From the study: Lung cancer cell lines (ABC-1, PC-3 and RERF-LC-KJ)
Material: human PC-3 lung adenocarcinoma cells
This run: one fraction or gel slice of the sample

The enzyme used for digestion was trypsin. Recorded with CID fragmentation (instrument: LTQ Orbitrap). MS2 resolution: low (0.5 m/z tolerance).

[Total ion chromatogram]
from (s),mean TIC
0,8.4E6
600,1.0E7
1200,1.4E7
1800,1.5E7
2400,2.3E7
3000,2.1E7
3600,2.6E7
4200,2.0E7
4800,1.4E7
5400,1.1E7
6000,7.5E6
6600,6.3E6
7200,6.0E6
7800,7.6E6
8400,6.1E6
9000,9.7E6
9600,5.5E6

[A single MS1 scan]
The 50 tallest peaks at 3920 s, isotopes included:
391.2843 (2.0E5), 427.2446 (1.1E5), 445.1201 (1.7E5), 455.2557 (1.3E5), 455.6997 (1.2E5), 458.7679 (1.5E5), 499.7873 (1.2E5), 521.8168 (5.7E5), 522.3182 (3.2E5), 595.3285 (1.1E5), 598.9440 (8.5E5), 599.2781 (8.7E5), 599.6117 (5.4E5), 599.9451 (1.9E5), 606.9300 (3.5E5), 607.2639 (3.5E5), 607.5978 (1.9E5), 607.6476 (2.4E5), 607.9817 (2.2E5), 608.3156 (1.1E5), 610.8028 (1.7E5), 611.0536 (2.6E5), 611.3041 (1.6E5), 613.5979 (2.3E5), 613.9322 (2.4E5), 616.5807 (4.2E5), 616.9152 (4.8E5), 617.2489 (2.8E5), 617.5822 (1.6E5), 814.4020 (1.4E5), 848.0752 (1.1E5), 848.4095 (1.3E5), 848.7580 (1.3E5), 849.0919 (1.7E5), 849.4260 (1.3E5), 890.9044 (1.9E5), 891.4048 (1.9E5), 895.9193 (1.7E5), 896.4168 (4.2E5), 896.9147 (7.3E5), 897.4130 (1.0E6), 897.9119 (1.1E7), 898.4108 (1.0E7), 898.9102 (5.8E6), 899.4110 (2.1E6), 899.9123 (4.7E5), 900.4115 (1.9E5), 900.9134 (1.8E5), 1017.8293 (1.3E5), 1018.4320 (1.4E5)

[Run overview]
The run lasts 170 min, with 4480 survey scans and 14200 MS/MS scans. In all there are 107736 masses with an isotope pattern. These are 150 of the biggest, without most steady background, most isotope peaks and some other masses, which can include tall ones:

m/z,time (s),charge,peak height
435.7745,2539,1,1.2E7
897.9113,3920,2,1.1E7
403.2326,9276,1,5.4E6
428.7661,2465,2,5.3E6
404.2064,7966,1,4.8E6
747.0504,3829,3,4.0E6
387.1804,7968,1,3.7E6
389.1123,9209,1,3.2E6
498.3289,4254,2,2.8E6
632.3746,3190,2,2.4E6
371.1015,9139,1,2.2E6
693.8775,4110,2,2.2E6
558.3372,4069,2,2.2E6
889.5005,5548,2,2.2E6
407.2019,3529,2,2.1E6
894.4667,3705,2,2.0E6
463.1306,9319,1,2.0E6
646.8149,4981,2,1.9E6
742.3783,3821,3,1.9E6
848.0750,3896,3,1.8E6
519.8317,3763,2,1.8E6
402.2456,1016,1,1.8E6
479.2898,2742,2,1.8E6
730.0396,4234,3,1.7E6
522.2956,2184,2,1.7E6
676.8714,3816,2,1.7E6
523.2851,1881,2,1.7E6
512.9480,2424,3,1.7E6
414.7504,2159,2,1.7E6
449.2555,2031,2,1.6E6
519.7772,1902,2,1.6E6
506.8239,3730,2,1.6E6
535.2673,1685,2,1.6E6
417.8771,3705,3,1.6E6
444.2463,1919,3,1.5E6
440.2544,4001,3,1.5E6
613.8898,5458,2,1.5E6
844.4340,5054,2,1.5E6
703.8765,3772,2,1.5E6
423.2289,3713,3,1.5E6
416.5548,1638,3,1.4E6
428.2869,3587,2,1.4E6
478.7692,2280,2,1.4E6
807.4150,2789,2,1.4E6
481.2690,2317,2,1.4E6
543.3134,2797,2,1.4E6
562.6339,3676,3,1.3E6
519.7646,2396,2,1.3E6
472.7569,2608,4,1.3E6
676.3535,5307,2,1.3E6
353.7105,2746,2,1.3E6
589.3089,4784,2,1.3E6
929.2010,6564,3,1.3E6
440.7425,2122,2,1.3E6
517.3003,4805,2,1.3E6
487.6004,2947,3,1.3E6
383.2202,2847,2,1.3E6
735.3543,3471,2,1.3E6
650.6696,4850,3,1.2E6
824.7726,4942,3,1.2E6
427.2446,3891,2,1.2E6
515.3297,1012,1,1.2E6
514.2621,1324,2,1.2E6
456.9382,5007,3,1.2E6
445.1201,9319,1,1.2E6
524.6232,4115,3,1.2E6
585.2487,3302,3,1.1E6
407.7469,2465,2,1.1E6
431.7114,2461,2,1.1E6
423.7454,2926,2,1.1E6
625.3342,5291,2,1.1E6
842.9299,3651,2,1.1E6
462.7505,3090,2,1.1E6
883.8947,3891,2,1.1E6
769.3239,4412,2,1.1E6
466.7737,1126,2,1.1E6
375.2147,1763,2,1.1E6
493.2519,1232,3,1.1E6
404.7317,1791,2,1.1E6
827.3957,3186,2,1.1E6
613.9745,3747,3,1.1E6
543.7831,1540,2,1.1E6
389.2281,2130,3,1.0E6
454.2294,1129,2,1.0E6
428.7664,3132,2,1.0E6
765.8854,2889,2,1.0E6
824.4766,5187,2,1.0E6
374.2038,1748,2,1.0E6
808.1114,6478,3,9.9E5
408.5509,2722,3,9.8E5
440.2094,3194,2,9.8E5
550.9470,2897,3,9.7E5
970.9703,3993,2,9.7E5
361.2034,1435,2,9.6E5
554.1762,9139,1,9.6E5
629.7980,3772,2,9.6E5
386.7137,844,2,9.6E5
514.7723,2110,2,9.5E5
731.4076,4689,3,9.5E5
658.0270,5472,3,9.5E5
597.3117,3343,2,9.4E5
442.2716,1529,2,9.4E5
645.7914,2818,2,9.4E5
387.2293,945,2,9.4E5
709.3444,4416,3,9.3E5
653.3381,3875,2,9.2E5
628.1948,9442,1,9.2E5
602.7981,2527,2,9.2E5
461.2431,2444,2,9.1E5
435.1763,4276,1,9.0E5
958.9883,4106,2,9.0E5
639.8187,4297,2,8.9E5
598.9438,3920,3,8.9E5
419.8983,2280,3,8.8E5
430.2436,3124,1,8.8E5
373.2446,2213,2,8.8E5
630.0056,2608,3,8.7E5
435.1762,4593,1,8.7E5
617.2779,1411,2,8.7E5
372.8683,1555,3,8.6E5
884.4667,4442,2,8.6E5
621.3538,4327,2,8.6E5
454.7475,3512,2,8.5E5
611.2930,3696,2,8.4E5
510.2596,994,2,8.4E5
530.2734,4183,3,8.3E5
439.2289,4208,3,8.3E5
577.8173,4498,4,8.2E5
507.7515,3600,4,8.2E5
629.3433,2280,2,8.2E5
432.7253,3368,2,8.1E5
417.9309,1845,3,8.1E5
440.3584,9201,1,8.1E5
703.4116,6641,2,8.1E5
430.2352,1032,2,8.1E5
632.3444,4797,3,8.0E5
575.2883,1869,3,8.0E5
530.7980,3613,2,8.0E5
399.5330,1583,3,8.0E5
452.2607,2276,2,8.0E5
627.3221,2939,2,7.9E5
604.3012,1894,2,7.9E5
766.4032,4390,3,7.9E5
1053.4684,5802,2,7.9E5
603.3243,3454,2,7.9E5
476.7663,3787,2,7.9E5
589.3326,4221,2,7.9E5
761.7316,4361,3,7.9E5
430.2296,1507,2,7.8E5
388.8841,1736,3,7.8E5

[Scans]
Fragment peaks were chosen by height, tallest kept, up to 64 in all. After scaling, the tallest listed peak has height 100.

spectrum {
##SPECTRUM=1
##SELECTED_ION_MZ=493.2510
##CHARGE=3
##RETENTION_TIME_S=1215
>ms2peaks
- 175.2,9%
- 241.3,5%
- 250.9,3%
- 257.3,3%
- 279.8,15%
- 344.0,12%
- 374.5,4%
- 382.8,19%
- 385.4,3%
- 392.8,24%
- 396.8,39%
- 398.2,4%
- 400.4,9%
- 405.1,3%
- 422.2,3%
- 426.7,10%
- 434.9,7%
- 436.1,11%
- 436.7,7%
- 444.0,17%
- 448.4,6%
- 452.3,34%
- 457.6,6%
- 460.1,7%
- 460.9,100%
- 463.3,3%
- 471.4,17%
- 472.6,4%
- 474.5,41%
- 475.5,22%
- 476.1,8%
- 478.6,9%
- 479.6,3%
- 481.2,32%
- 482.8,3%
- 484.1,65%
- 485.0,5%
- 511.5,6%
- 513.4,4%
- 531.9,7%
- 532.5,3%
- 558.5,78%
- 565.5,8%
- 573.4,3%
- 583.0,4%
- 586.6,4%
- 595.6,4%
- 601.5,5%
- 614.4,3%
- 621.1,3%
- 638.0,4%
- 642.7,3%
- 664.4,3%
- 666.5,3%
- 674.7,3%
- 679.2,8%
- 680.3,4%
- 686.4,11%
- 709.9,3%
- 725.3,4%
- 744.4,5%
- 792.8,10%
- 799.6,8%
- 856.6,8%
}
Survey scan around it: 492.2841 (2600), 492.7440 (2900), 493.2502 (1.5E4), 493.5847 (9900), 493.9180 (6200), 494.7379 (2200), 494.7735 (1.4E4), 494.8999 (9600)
Fragment matches: y2-H2O = 257.3; y5 2+ = 279.8; y6 2+ = 344.0; b7 2+ = 396.8; y7 2+ = 400.4; b4 = 436.1; y8 2+ = 457.6; b8 2+ = 460.9; y5 = 558.5; b5 = 565.5; y11 2+ = 614.4; b12 2+ = 666.5; b6 = 679.2; b6 M+1 = 680.3; y6 = 686.4; y7 = 799.6
Peptide: IHNAENIQPGEQK (confidence 99%)

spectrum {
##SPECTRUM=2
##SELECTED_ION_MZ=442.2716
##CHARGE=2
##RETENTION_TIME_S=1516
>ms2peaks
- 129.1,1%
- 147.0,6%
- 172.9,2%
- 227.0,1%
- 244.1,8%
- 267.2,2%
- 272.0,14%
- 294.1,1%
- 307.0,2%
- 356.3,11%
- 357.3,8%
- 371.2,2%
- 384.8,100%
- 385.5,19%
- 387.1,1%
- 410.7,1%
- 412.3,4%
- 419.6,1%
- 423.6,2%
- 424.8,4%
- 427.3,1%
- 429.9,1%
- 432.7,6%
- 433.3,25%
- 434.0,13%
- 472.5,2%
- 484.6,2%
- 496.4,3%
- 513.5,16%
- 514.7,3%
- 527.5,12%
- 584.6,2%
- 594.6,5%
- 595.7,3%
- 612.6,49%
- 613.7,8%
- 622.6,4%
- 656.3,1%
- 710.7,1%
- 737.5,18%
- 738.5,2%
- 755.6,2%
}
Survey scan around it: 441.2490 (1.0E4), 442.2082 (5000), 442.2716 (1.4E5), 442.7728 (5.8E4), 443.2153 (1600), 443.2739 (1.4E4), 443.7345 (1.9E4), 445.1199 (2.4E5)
Fragment matches: y1 = 147.0; b2 = 172.9; a3 = 244.1; b3 = 272.0; y6 2+ = 356.3; y7 2+ = 384.8; precursor-H2O 2+ = 433.3; y4-NH3 = 496.4; y4 = 513.5; b5 = 527.5; y5-H2O = 594.6; y5 = 612.6; y5 M+1 = 613.7; b7 = 737.5; b7 M+1 = 738.5
Peptide: DGVVRPLK (confidence 99%)

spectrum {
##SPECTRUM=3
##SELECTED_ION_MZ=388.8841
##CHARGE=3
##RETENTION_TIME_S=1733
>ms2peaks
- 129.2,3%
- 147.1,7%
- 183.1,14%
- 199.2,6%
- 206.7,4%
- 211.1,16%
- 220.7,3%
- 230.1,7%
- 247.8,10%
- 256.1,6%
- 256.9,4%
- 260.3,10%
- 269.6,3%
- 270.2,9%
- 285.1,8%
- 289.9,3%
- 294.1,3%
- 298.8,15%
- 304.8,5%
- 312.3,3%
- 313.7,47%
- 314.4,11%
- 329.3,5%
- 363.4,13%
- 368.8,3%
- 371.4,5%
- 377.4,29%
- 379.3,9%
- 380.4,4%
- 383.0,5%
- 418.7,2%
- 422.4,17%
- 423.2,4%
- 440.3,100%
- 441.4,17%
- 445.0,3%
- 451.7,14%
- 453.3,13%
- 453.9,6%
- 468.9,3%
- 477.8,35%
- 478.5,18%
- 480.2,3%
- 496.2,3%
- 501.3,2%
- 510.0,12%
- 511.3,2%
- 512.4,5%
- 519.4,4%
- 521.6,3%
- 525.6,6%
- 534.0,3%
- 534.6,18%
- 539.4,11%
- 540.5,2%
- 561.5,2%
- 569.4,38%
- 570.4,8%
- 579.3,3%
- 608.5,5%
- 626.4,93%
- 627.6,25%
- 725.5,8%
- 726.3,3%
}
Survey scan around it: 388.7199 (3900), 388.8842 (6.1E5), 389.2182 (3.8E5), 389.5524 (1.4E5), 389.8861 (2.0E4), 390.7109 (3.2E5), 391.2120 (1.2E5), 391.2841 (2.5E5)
Fragment matches: y1-H2O = 129.2; y1 = 147.1; a2 = 183.1; b2 = 211.1; y2 = 260.3; b5 2+ = 270.2; y5 2+ = 285.1; b6 2+ = 298.8; b3 = 312.3; y6 2+ = 313.7; y7 2+ = 363.4; y3-H2O = 379.3; b4-H2O = 422.4; b4 = 440.3; b4 M+1 = 441.4; b9 2+ = 453.3; y9 2+ = 477.8; b10 2+ = 510.0; y4 = 512.4; y10 2+ = 534.6; b5 = 539.4; b5 M+1 = 540.5; y5 = 569.4; y5 M+1 = 570.4; y6 = 626.4; y6 M+1 = 627.6; y7 = 725.5; y7 M+1 = 726.3
Peptide: PLTQVGGDHIK (confidence 99%)

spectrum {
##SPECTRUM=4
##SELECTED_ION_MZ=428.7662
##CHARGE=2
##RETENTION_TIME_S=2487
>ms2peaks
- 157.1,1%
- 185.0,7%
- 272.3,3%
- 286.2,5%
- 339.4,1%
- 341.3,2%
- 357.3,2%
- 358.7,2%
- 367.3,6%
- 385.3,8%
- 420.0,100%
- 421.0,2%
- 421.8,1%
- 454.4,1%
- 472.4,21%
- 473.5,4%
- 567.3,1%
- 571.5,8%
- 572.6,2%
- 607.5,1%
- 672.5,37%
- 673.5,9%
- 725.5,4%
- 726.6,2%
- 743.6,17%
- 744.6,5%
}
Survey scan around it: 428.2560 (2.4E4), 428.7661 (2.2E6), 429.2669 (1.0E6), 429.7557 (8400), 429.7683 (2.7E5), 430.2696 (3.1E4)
Fragment matches: y2 = 272.3; a3 = 286.2; y3 or b4 = 385.3; precursor-H2O 2+ = 420.0; y4 or b5 = 472.4
Peptide: VTIASLPR (confidence 65%)

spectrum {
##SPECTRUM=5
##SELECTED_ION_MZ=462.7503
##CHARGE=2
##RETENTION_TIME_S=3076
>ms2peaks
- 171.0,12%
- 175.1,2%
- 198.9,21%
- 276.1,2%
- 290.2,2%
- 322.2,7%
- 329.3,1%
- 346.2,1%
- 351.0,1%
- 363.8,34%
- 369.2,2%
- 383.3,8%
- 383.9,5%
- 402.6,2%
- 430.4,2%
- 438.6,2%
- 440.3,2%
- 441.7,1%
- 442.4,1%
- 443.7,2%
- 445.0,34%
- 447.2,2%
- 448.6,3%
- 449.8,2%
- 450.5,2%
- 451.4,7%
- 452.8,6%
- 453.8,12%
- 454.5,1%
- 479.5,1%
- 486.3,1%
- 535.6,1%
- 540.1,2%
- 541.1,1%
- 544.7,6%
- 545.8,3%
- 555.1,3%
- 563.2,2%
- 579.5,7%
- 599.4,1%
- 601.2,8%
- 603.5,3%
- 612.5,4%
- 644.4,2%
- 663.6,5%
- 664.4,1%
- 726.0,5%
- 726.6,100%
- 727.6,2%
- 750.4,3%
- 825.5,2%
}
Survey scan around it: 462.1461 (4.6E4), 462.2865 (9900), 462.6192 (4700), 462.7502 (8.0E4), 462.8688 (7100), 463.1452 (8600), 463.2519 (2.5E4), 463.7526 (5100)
Fragment matches: a2 = 171.0; y1 = 175.1; b2 = 198.9; y2 = 322.2; y5 2+ = 363.8; y3 = 451.4; precursor-H2O 2+ = 453.8; y4 = 579.5; b5 = 603.5; y5 = 726.6; y5 M+1 = 727.6; b6 = 750.4; y6 = 825.5
Peptide: VVFQEFR (confidence 99%)

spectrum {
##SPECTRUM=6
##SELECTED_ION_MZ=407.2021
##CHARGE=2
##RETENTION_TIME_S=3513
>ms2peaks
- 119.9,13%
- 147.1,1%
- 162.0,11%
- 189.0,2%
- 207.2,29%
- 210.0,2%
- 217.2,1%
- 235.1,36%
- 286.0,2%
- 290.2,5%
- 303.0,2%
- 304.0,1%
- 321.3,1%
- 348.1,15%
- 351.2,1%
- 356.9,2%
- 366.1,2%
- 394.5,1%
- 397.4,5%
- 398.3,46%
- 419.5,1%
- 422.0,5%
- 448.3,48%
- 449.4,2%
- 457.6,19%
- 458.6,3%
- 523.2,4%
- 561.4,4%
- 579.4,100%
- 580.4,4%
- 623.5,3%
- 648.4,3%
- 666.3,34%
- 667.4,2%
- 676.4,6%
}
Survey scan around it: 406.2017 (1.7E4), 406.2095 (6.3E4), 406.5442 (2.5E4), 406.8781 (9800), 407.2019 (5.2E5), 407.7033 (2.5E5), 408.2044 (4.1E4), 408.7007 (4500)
Fragment matches: a2 = 207.2; b2 = 235.1; y5 2+ = 290.2; b3-H2O = 348.1; precursor-H2O 2+ = 398.3; y4 = 448.3; y4 M+1 = 449.4; y5-H2O = 561.4; y5 = 579.4; y5 M+1 = 580.4; y6-H2O = 648.4; y6 = 666.3
Peptide: FSMPGFK (confidence 99%)

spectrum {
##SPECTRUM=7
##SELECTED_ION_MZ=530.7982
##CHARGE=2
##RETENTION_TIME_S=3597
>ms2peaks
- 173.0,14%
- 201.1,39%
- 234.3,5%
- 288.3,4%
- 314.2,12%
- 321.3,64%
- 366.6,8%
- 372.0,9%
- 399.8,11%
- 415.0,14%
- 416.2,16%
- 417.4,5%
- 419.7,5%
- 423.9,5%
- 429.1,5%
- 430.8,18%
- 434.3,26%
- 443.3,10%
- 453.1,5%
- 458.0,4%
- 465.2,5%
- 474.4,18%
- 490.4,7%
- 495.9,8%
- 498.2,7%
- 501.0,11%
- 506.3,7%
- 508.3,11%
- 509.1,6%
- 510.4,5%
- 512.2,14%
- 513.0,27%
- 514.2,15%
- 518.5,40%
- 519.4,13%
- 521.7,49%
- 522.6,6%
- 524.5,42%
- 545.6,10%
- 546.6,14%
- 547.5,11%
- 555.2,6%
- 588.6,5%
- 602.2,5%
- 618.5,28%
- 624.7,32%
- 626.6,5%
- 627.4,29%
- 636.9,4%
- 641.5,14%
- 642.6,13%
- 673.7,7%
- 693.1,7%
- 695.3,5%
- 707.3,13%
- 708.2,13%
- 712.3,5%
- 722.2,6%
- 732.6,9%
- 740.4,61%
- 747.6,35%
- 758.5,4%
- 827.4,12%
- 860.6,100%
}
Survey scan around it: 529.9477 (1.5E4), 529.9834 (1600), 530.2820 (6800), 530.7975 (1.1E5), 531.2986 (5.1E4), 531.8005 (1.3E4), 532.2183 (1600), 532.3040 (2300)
Fragment matches: b2 = 201.1; y2 = 234.3; b3 = 314.2; y3 = 321.3; y8 2+ = 430.8; y4 = 434.3; b4 = 443.3; b5 = 514.2; precursor-H2O 2+ = 521.7; y6 = 618.5; b6 = 627.4; b7 = 740.4; y7 = 747.6; y8 = 860.6
Peptide: AELEALLSSK (confidence 99%)

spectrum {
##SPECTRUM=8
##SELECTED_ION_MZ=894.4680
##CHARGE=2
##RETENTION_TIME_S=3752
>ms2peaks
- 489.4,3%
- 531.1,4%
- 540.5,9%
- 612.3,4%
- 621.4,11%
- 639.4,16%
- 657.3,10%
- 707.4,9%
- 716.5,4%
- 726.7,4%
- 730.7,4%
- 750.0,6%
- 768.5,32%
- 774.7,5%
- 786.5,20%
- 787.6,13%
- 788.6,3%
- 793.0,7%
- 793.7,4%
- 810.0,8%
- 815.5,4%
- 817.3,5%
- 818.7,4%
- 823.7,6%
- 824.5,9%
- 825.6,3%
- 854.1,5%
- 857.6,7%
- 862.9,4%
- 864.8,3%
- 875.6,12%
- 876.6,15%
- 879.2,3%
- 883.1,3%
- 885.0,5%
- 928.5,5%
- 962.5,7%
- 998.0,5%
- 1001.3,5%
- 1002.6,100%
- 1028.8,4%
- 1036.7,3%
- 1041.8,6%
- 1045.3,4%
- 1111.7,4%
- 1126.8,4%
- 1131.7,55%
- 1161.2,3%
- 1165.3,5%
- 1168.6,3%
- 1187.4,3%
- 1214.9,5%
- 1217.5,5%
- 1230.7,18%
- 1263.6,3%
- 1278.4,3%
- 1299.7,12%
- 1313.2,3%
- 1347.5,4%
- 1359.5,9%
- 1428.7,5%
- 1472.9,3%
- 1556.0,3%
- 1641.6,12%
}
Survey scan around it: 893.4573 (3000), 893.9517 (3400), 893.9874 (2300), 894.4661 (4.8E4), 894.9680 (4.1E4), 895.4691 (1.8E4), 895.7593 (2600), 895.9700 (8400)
Fragment matches: y4 = 489.4; b5-H2O = 540.5; b6-H2O = 639.4; b6 = 657.3; b7-H2O = 768.5; b7 = 786.5; y9 = 1002.6; y10 = 1131.7; b11-H2O = 1168.6; y11 = 1230.7; b12 = 1299.7; y12 = 1359.5; b13 = 1428.7; y13 = 1472.9; y14-H2O = 1556.0; b15 = 1641.6
Peptide: TITLEVEPSDTIENVK (confidence 99%)

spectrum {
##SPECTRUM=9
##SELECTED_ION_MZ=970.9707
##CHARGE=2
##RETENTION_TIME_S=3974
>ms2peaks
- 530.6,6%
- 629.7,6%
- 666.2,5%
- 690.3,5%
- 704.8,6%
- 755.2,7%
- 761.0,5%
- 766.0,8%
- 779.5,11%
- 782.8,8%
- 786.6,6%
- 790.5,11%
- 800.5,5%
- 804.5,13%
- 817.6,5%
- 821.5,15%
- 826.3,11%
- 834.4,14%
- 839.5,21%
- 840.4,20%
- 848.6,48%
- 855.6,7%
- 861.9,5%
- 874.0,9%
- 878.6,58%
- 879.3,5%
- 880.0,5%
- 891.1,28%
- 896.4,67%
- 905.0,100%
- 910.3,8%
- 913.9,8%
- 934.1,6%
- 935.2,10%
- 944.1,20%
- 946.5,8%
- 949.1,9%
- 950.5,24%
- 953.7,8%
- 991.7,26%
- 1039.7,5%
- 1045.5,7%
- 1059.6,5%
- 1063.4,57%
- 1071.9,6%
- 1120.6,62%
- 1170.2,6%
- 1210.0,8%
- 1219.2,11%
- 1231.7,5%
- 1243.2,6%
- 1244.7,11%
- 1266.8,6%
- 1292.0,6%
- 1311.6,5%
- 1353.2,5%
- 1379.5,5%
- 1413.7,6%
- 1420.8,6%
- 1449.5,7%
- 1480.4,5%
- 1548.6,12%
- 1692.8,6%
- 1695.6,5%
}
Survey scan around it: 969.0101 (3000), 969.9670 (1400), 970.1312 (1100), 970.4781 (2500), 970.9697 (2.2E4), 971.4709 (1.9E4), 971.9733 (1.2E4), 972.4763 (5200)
Fragment matches: b7 = 779.5; y7-NH3 = 804.5; y7 = 821.5; b15 2+ = 848.6; b8 = 878.6; b16 2+ = 905.0; y8 = 950.5; b9 = 991.7; y9-H2O = 1045.5; y9 = 1063.4; b10 = 1120.6; b13 = 1420.8
Peptide: LGEHNIDVLEGNEQFIN (confidence 99%)

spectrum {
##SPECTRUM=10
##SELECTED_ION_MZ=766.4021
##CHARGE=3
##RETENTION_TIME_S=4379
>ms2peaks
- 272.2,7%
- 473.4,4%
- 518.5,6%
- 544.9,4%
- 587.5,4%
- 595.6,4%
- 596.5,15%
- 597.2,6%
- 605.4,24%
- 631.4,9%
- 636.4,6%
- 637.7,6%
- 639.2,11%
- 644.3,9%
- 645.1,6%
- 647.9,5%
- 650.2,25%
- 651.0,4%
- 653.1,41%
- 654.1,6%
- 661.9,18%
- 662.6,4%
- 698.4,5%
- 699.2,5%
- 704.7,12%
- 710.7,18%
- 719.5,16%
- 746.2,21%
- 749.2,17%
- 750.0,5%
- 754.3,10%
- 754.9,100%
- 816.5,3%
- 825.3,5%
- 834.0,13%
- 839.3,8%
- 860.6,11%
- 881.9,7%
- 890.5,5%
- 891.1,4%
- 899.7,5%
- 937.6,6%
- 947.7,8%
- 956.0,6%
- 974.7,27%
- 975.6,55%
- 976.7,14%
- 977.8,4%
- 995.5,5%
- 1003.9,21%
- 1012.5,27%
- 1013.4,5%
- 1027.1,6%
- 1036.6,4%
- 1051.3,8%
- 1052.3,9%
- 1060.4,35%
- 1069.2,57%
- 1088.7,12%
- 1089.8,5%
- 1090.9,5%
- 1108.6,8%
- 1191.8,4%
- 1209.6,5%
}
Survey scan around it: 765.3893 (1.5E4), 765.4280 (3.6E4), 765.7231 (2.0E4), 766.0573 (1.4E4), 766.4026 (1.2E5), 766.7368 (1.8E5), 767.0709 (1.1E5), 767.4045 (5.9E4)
Fragment matches: y2 = 272.2; b10 2+ = 544.9; y11-H2O 2+ = 596.5; y11 2+ = 605.4; b6-NH3 or b12 2+ = 644.3; y12-H2O 2+ = 653.1; y12 2+ = 661.9; y6 = 698.4; b9 = 975.6; b9 M+1 = 976.7; b10 = 1088.7; b10 M+1 = 1089.8; y10 = 1108.6; y11 = 1209.6
Peptide: NTQMVSSNIITPISLDDVPPR (confidence 40%)

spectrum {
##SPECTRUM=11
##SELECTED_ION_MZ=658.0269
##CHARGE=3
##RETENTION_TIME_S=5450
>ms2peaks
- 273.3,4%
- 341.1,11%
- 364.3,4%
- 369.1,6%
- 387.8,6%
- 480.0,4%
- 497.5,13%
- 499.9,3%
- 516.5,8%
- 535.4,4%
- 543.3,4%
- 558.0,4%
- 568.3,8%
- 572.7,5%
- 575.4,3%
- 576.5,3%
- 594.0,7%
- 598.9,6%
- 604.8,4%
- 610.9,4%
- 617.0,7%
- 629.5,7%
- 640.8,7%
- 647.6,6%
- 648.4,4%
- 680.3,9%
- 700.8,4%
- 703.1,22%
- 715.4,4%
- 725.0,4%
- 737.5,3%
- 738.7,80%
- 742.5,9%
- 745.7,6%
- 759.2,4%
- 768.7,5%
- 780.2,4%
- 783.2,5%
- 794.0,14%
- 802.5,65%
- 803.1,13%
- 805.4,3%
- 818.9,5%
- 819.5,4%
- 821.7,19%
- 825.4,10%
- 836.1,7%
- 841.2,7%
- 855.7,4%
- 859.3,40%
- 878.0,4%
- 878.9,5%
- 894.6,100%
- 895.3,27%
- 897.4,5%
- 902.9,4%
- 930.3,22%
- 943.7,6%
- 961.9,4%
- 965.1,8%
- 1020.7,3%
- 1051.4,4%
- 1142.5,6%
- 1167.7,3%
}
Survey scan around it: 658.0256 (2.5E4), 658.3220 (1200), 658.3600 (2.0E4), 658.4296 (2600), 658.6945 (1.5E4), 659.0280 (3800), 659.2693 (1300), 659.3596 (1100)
Fragment matches: b4 = 369.1; b5 = 497.5; b6 = 568.3; y5 = 575.4; y11 2+ = 594.0; y13 2+ = 703.1; b7 = 715.4; y14 2+ = 738.7; y15 2+ = 802.5; y16 2+ = 859.3; b17 2+ = 878.0; y17 2+ = 894.6; y18 2+ = 930.3; b11 = 1142.5
Peptide: IAALQAFADQLIAAGHYAK (confidence 99%)

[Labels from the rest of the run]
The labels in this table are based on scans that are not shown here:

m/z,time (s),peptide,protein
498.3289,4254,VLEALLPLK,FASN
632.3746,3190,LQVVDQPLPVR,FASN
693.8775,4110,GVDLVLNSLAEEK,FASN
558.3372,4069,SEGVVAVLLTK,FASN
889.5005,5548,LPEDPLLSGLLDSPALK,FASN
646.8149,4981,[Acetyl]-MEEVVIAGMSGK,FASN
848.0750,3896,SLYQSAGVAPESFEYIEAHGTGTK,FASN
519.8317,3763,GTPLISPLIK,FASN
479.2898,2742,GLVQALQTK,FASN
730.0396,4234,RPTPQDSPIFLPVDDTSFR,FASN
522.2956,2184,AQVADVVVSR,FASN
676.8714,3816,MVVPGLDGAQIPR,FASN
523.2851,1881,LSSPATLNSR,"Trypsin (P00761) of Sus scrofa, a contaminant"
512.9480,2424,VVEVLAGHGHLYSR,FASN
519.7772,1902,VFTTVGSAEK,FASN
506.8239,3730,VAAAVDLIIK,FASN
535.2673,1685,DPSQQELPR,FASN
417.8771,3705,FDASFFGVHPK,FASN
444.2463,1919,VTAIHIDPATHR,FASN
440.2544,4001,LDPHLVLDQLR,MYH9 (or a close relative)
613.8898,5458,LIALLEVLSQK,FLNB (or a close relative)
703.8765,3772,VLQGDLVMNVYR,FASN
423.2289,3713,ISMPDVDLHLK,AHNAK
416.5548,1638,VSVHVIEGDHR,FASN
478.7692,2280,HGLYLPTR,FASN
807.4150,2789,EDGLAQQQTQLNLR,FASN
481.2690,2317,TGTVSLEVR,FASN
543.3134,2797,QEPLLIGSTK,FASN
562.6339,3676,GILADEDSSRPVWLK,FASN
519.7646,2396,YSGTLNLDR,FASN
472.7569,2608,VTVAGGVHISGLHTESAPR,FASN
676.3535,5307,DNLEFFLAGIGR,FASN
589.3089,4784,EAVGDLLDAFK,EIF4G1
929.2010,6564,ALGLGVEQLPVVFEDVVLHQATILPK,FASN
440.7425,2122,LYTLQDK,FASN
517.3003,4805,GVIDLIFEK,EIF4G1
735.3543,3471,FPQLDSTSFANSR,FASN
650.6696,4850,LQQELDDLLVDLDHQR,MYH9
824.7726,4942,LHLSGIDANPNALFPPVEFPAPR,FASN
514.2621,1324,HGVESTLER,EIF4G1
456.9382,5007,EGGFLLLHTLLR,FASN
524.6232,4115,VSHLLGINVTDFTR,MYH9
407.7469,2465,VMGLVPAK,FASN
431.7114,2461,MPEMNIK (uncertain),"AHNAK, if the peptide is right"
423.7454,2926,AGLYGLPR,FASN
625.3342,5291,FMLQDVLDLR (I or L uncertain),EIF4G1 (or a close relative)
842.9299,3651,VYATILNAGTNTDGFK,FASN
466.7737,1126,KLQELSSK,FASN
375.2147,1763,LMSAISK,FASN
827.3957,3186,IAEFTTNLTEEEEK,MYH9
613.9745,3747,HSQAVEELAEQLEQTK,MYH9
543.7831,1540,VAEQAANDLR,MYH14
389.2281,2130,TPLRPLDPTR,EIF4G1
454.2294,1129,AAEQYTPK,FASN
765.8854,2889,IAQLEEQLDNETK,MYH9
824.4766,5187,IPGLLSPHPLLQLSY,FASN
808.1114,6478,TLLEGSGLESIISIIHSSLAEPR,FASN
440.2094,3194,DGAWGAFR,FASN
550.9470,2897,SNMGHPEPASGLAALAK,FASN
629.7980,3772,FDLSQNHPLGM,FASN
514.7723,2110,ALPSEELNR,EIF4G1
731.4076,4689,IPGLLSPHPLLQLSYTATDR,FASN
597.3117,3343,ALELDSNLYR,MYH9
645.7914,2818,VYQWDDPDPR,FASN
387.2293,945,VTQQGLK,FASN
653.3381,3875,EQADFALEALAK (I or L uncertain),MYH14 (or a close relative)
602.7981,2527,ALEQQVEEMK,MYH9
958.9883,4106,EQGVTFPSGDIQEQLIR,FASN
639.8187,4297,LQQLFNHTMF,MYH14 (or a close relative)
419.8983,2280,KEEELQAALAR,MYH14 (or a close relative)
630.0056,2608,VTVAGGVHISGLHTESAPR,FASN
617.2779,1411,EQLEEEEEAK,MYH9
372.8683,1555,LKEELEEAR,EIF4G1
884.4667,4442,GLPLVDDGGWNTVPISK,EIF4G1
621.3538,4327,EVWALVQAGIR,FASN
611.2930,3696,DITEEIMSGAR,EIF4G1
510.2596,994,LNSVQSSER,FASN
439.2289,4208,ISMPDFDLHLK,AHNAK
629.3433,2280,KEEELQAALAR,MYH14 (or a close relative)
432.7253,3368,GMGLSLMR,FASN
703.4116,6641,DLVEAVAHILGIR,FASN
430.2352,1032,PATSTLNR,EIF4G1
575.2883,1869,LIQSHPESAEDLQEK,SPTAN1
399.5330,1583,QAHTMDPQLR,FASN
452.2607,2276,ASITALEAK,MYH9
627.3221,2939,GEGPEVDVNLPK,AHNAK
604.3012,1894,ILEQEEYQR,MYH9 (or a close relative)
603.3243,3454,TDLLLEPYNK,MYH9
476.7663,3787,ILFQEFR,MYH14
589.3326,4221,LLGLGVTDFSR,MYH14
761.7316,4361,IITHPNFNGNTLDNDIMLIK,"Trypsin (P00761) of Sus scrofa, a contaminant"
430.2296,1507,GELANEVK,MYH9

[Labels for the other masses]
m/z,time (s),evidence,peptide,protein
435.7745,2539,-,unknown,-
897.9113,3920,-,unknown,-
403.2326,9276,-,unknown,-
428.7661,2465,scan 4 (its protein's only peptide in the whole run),VTIASLPR (uncertain),"IRAG2, if the peptide is right (rests on one peptide)"
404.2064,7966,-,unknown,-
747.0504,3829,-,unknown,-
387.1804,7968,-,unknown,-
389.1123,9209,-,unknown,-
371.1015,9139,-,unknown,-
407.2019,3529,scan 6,FSMPGFK,AHNAK
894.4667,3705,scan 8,TITLEVEPSDTIENVK,UBA52 (or a close relative)
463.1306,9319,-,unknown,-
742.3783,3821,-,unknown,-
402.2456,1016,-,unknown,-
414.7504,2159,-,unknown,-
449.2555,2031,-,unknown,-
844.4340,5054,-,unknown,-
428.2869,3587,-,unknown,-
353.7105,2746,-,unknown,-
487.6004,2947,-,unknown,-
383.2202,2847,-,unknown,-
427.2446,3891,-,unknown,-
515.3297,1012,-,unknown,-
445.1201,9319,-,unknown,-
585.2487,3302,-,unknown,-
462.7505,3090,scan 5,VVFQEFR,MYH9
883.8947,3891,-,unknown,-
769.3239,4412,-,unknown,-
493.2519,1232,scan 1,IHNAENIQPGEQK,EIF4G1
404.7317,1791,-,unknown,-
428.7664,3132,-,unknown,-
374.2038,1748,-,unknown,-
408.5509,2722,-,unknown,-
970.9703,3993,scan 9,LGEHNIDVLEGNEQFIN,"Trypsin (P00761) of Sus scrofa, a contaminant"
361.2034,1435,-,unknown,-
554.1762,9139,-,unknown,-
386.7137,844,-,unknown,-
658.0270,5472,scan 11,IAALQAFADQLIAAGHYAK,SPTAN1
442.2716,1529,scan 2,DGVVRPLK,FASN
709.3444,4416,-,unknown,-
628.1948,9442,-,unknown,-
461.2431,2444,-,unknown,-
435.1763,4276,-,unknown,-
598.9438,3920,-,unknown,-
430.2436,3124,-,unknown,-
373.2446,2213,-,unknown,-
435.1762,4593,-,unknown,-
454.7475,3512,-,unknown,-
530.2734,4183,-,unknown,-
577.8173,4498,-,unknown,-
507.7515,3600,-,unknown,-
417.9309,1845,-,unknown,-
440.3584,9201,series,"probably an ethoxylated polymer, in a series with steps of C2H4O",-
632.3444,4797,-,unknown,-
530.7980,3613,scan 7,AELEALLSSK,MYH14
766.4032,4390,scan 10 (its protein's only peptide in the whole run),NTQMVSSNIITPISLDDVPPR (only a guess),"PDE8A, if the peptide is right (rests on one peptide)"
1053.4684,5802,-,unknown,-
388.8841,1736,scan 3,PLTQVGGDHIK,FLNB

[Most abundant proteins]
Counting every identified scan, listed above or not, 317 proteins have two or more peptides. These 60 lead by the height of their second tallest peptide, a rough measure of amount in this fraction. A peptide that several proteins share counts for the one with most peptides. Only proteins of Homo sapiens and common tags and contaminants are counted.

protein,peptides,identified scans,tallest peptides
"Trypsin (P00761, Sus scrofa), a common contaminant",9,17,8.8E6 2.9E6 1.7E6
"Fatty acid synthase (FASN, P49327)",124,218,2.8E6 2.8E6 2.4E6
"Neuroblast differentiation-associated protein AHNAK (AHNAK, Q09666)",178,205,2.1E6 1.5E6 1.2E6
"Ubiquitin-ribosomal protein eL40 fusion protein (UBA52, P62987) (or a close relative)",4,7,2.0E6 1.5E6 1.2E6
"Eukaryotic translation initiation factor 4 gamma 1 (EIF4G1, Q04637)",57,85,1.3E6 1.3E6 1.2E6
"Myosin-9 (MYH9, P35579)",89,156,1.5E6 1.2E6 1.2E6
"Myosin-14 (MYH14, Q7Z406)",100,154,1.3E6 1.2E6 1.1E6
"Spectrin alpha chain, non-erythrocytic 1 (SPTAN1, Q13813)",139,186,9.5E5 8.0E5 7.5E5
"Filamin-B (FLNB, O75369)",108,150,1.5E6 7.8E5 7.7E5
"Filamin-A (FLNA, P21333)",92,118,8.4E5 7.6E5 7.4E5
"Ras GTPase-activating-like protein IQGAP1 (IQGAP1, P46940)",76,100,7.5E5 6.7E5 6.0E5
"Spectrin beta chain, non-erythrocytic 1 (SPTBN1, Q01082)",121,163,6.2E5 5.8E5 5.4E5
"Elongation factor 1-alpha 1 (EEF1A1, P68104) (or a close relative)",9,13,6.3E5 5.4E5 4.4E5
"Clathrin heavy chain 1 (CLTC, Q00610)",46,59,5.0E5 4.9E5 3.8E5
"Myoferlin (MYOF, Q9NZM1)",75,94,5.2E5 4.4E5 4.0E5
"Multifunctional protein CAD (CAD, P27708)",56,65,5.9E5 4.3E5 4.1E5
"Heat shock protein HSP 90-beta (HSP90AB1, P08238)",23,26,4.2E5 3.8E5 3.0E5
"Neutral amino acid transporter B(0) (SLC1A5, Q15758)",7,9,3.9E5 3.8E5 2.9E5
"Laminin subunit gamma-1 (LAMC1, P11047)",25,27,5.7E5 3.6E5 1.9E5
"Desmoplakin (DSP, P15924)",80,84,3.7E5 3.5E5 3.0E5
"Ribosome-binding protein 1 (RRBP1, Q9P2E9)",46,53,4.9E5 3.4E5 2.5E5
"Plectin (PLEC, Q15149)",133,140,3.8E5 3.2E5 1.8E5
"Nuclear mitotic apparatus protein 1 (NUMA1, Q14980)",86,110,4.3E5 3.1E5 3.1E5
"Transferrin receptor protein 1 (TFRC, P02786)",27,31,3.0E5 2.9E5 2.6E5
"Isoform 2 of Myosin-14 (MYH14, Q7Z406-2)",2,3,3.0E5 2.9E5
"Talin-1 (TLN1, Q9Y490)",64,70,3.3E5 2.8E5 2.7E5
"Small ubiquitin-related modifier 2 (SUMO2, P61956)",2,4,4.7E5 2.8E5
"182 kDa tankyrase-1-binding protein (TNKS1BP1, Q9C0C2)",52,59,4.9E5 2.7E5 2.6E5
"Solute carrier family 2, facilitated glucose transporter member 3 (SLC2A3, P11169)",7,11,3.4E5 2.7E5 2.6E5
"Myosin-10 (MYH10, P35580)",60,71,2.8E5 2.5E5 2.5E5
"Microtubule-associated protein 4 (MAP4, P27816)",32,34,2.6E5 2.4E5 2.3E5
"Actin, cytoplasmic 1 (ACTB, P60709) (or a close relative)",11,13,2.4E5 2.4E5 2.1E5
"Envoplakin (EVPL, Q92817)",55,64,2.3E5 2.3E5 2.2E5
"Solute carrier family 25 member 3 (SLC25A3, Q00325)",7,8,3.2E5 2.3E5 1.7E5
"Sodium/potassium-transporting ATPase subunit alpha-1 (ATP1A1, P05023)",28,34,2.2E5 2.1E5 1.9E5
"Reticulon-4 (RTN4, Q9NQC3)",10,12,3.2E5 2.1E5 8.9E4
"Periplakin (PPL, O60437)",64,74,2.0E5 2.0E5 1.8E5
"Stalled ribosome sensor GCN1 (GCN1, Q92616)",61,69,2.3E5 2.0E5 1.5E5
"STE20-like serine/threonine-protein kinase (SLK, Q9H2G2)",29,32,2.2E5 1.9E5 1.8E5
"U5 small nuclear ribonucleoprotein 200 kDa helicase (SNRNP200, O75643)",56,67,1.9E5 1.8E5 1.7E5
"Spectrin beta chain, non-erythrocytic 2 (SPTBN2, O15020)",59,61,2.5E5 1.8E5 1.5E5
"Tight junction protein 1 (TJP1, Q07157)",41,46,1.9E5 1.7E5 1.4E5
"Protein scribble homolog (SCRIB, Q14160)",35,37,4.1E5 1.6E5 1.5E5
"Bifunctional glutamate/proline--tRNA ligase (EPRS1, P07814)",28,32,1.6E5 1.6E5 1.6E5
"Acetyl-CoA carboxylase 1 (ACACA, Q13085)",51,54,1.8E5 1.5E5 1.4E5
"Pyruvate kinase PKM (PKM, P14618)",20,23,1.9E5 1.4E5 1.3E5
"Dolichyl-diphosphooligosaccharide--protein glycosyltransferase subunit 1 (RPN1, P04843)",22,22,1.8E5 1.4E5 1.4E5
"Epiplakin (EPPK1, P58107)",39,44,1.3E5 1.3E5 1.3E5
"Podocalyxin (PODXL, O00592)",6,6,2.2E5 1.3E5 6.0E4
"Golgi-specific brefeldin A-resistance guanine nucleotide exchange factor 1 (GBF1, Q92538)",27,30,1.6E5 1.2E5 1.2E5
"Heat shock cognate 71 kDa protein (HSPA8, P11142)",14,27,1.3E5 1.2E5 1.0E5
"Endoplasmin (HSP90B1, P14625)",19,20,3.6E5 1.2E5 1.1E5
"Sarcoplasmic/endoplasmic reticulum calcium ATPase 2 (ATP2A2, P16615)",16,18,1.3E5 1.2E5 9.4E4
"ADP/ATP translocase 2 (SLC25A5, P05141)",7,7,1.9E5 1.2E5 1.2E5
"B-cell receptor-associated protein 31 (BCAP31, P51572)",7,7,1.6E5 1.2E5 1.1E5
"Cytoskeleton-associated protein 5 (CKAP5, Q14008)",31,32,1.1E5 1.1E5 7.1E4
"Laminin subunit beta-1 (LAMB1, P07942)",21,22,1.2E5 1.1E5 9.3E4
"Claudin-6 (CLDN6, P56747)",3,3,1.4E5 1.1E5 1.0E5
"DNA-dependent protein kinase catalytic subunit (PRKDC, P78527)",60,63,1.1E5 1.0E5 9.0E4
"Treacle protein (TCOF1, Q13428)",22,22,1.5E5 9.7E4 9.0E4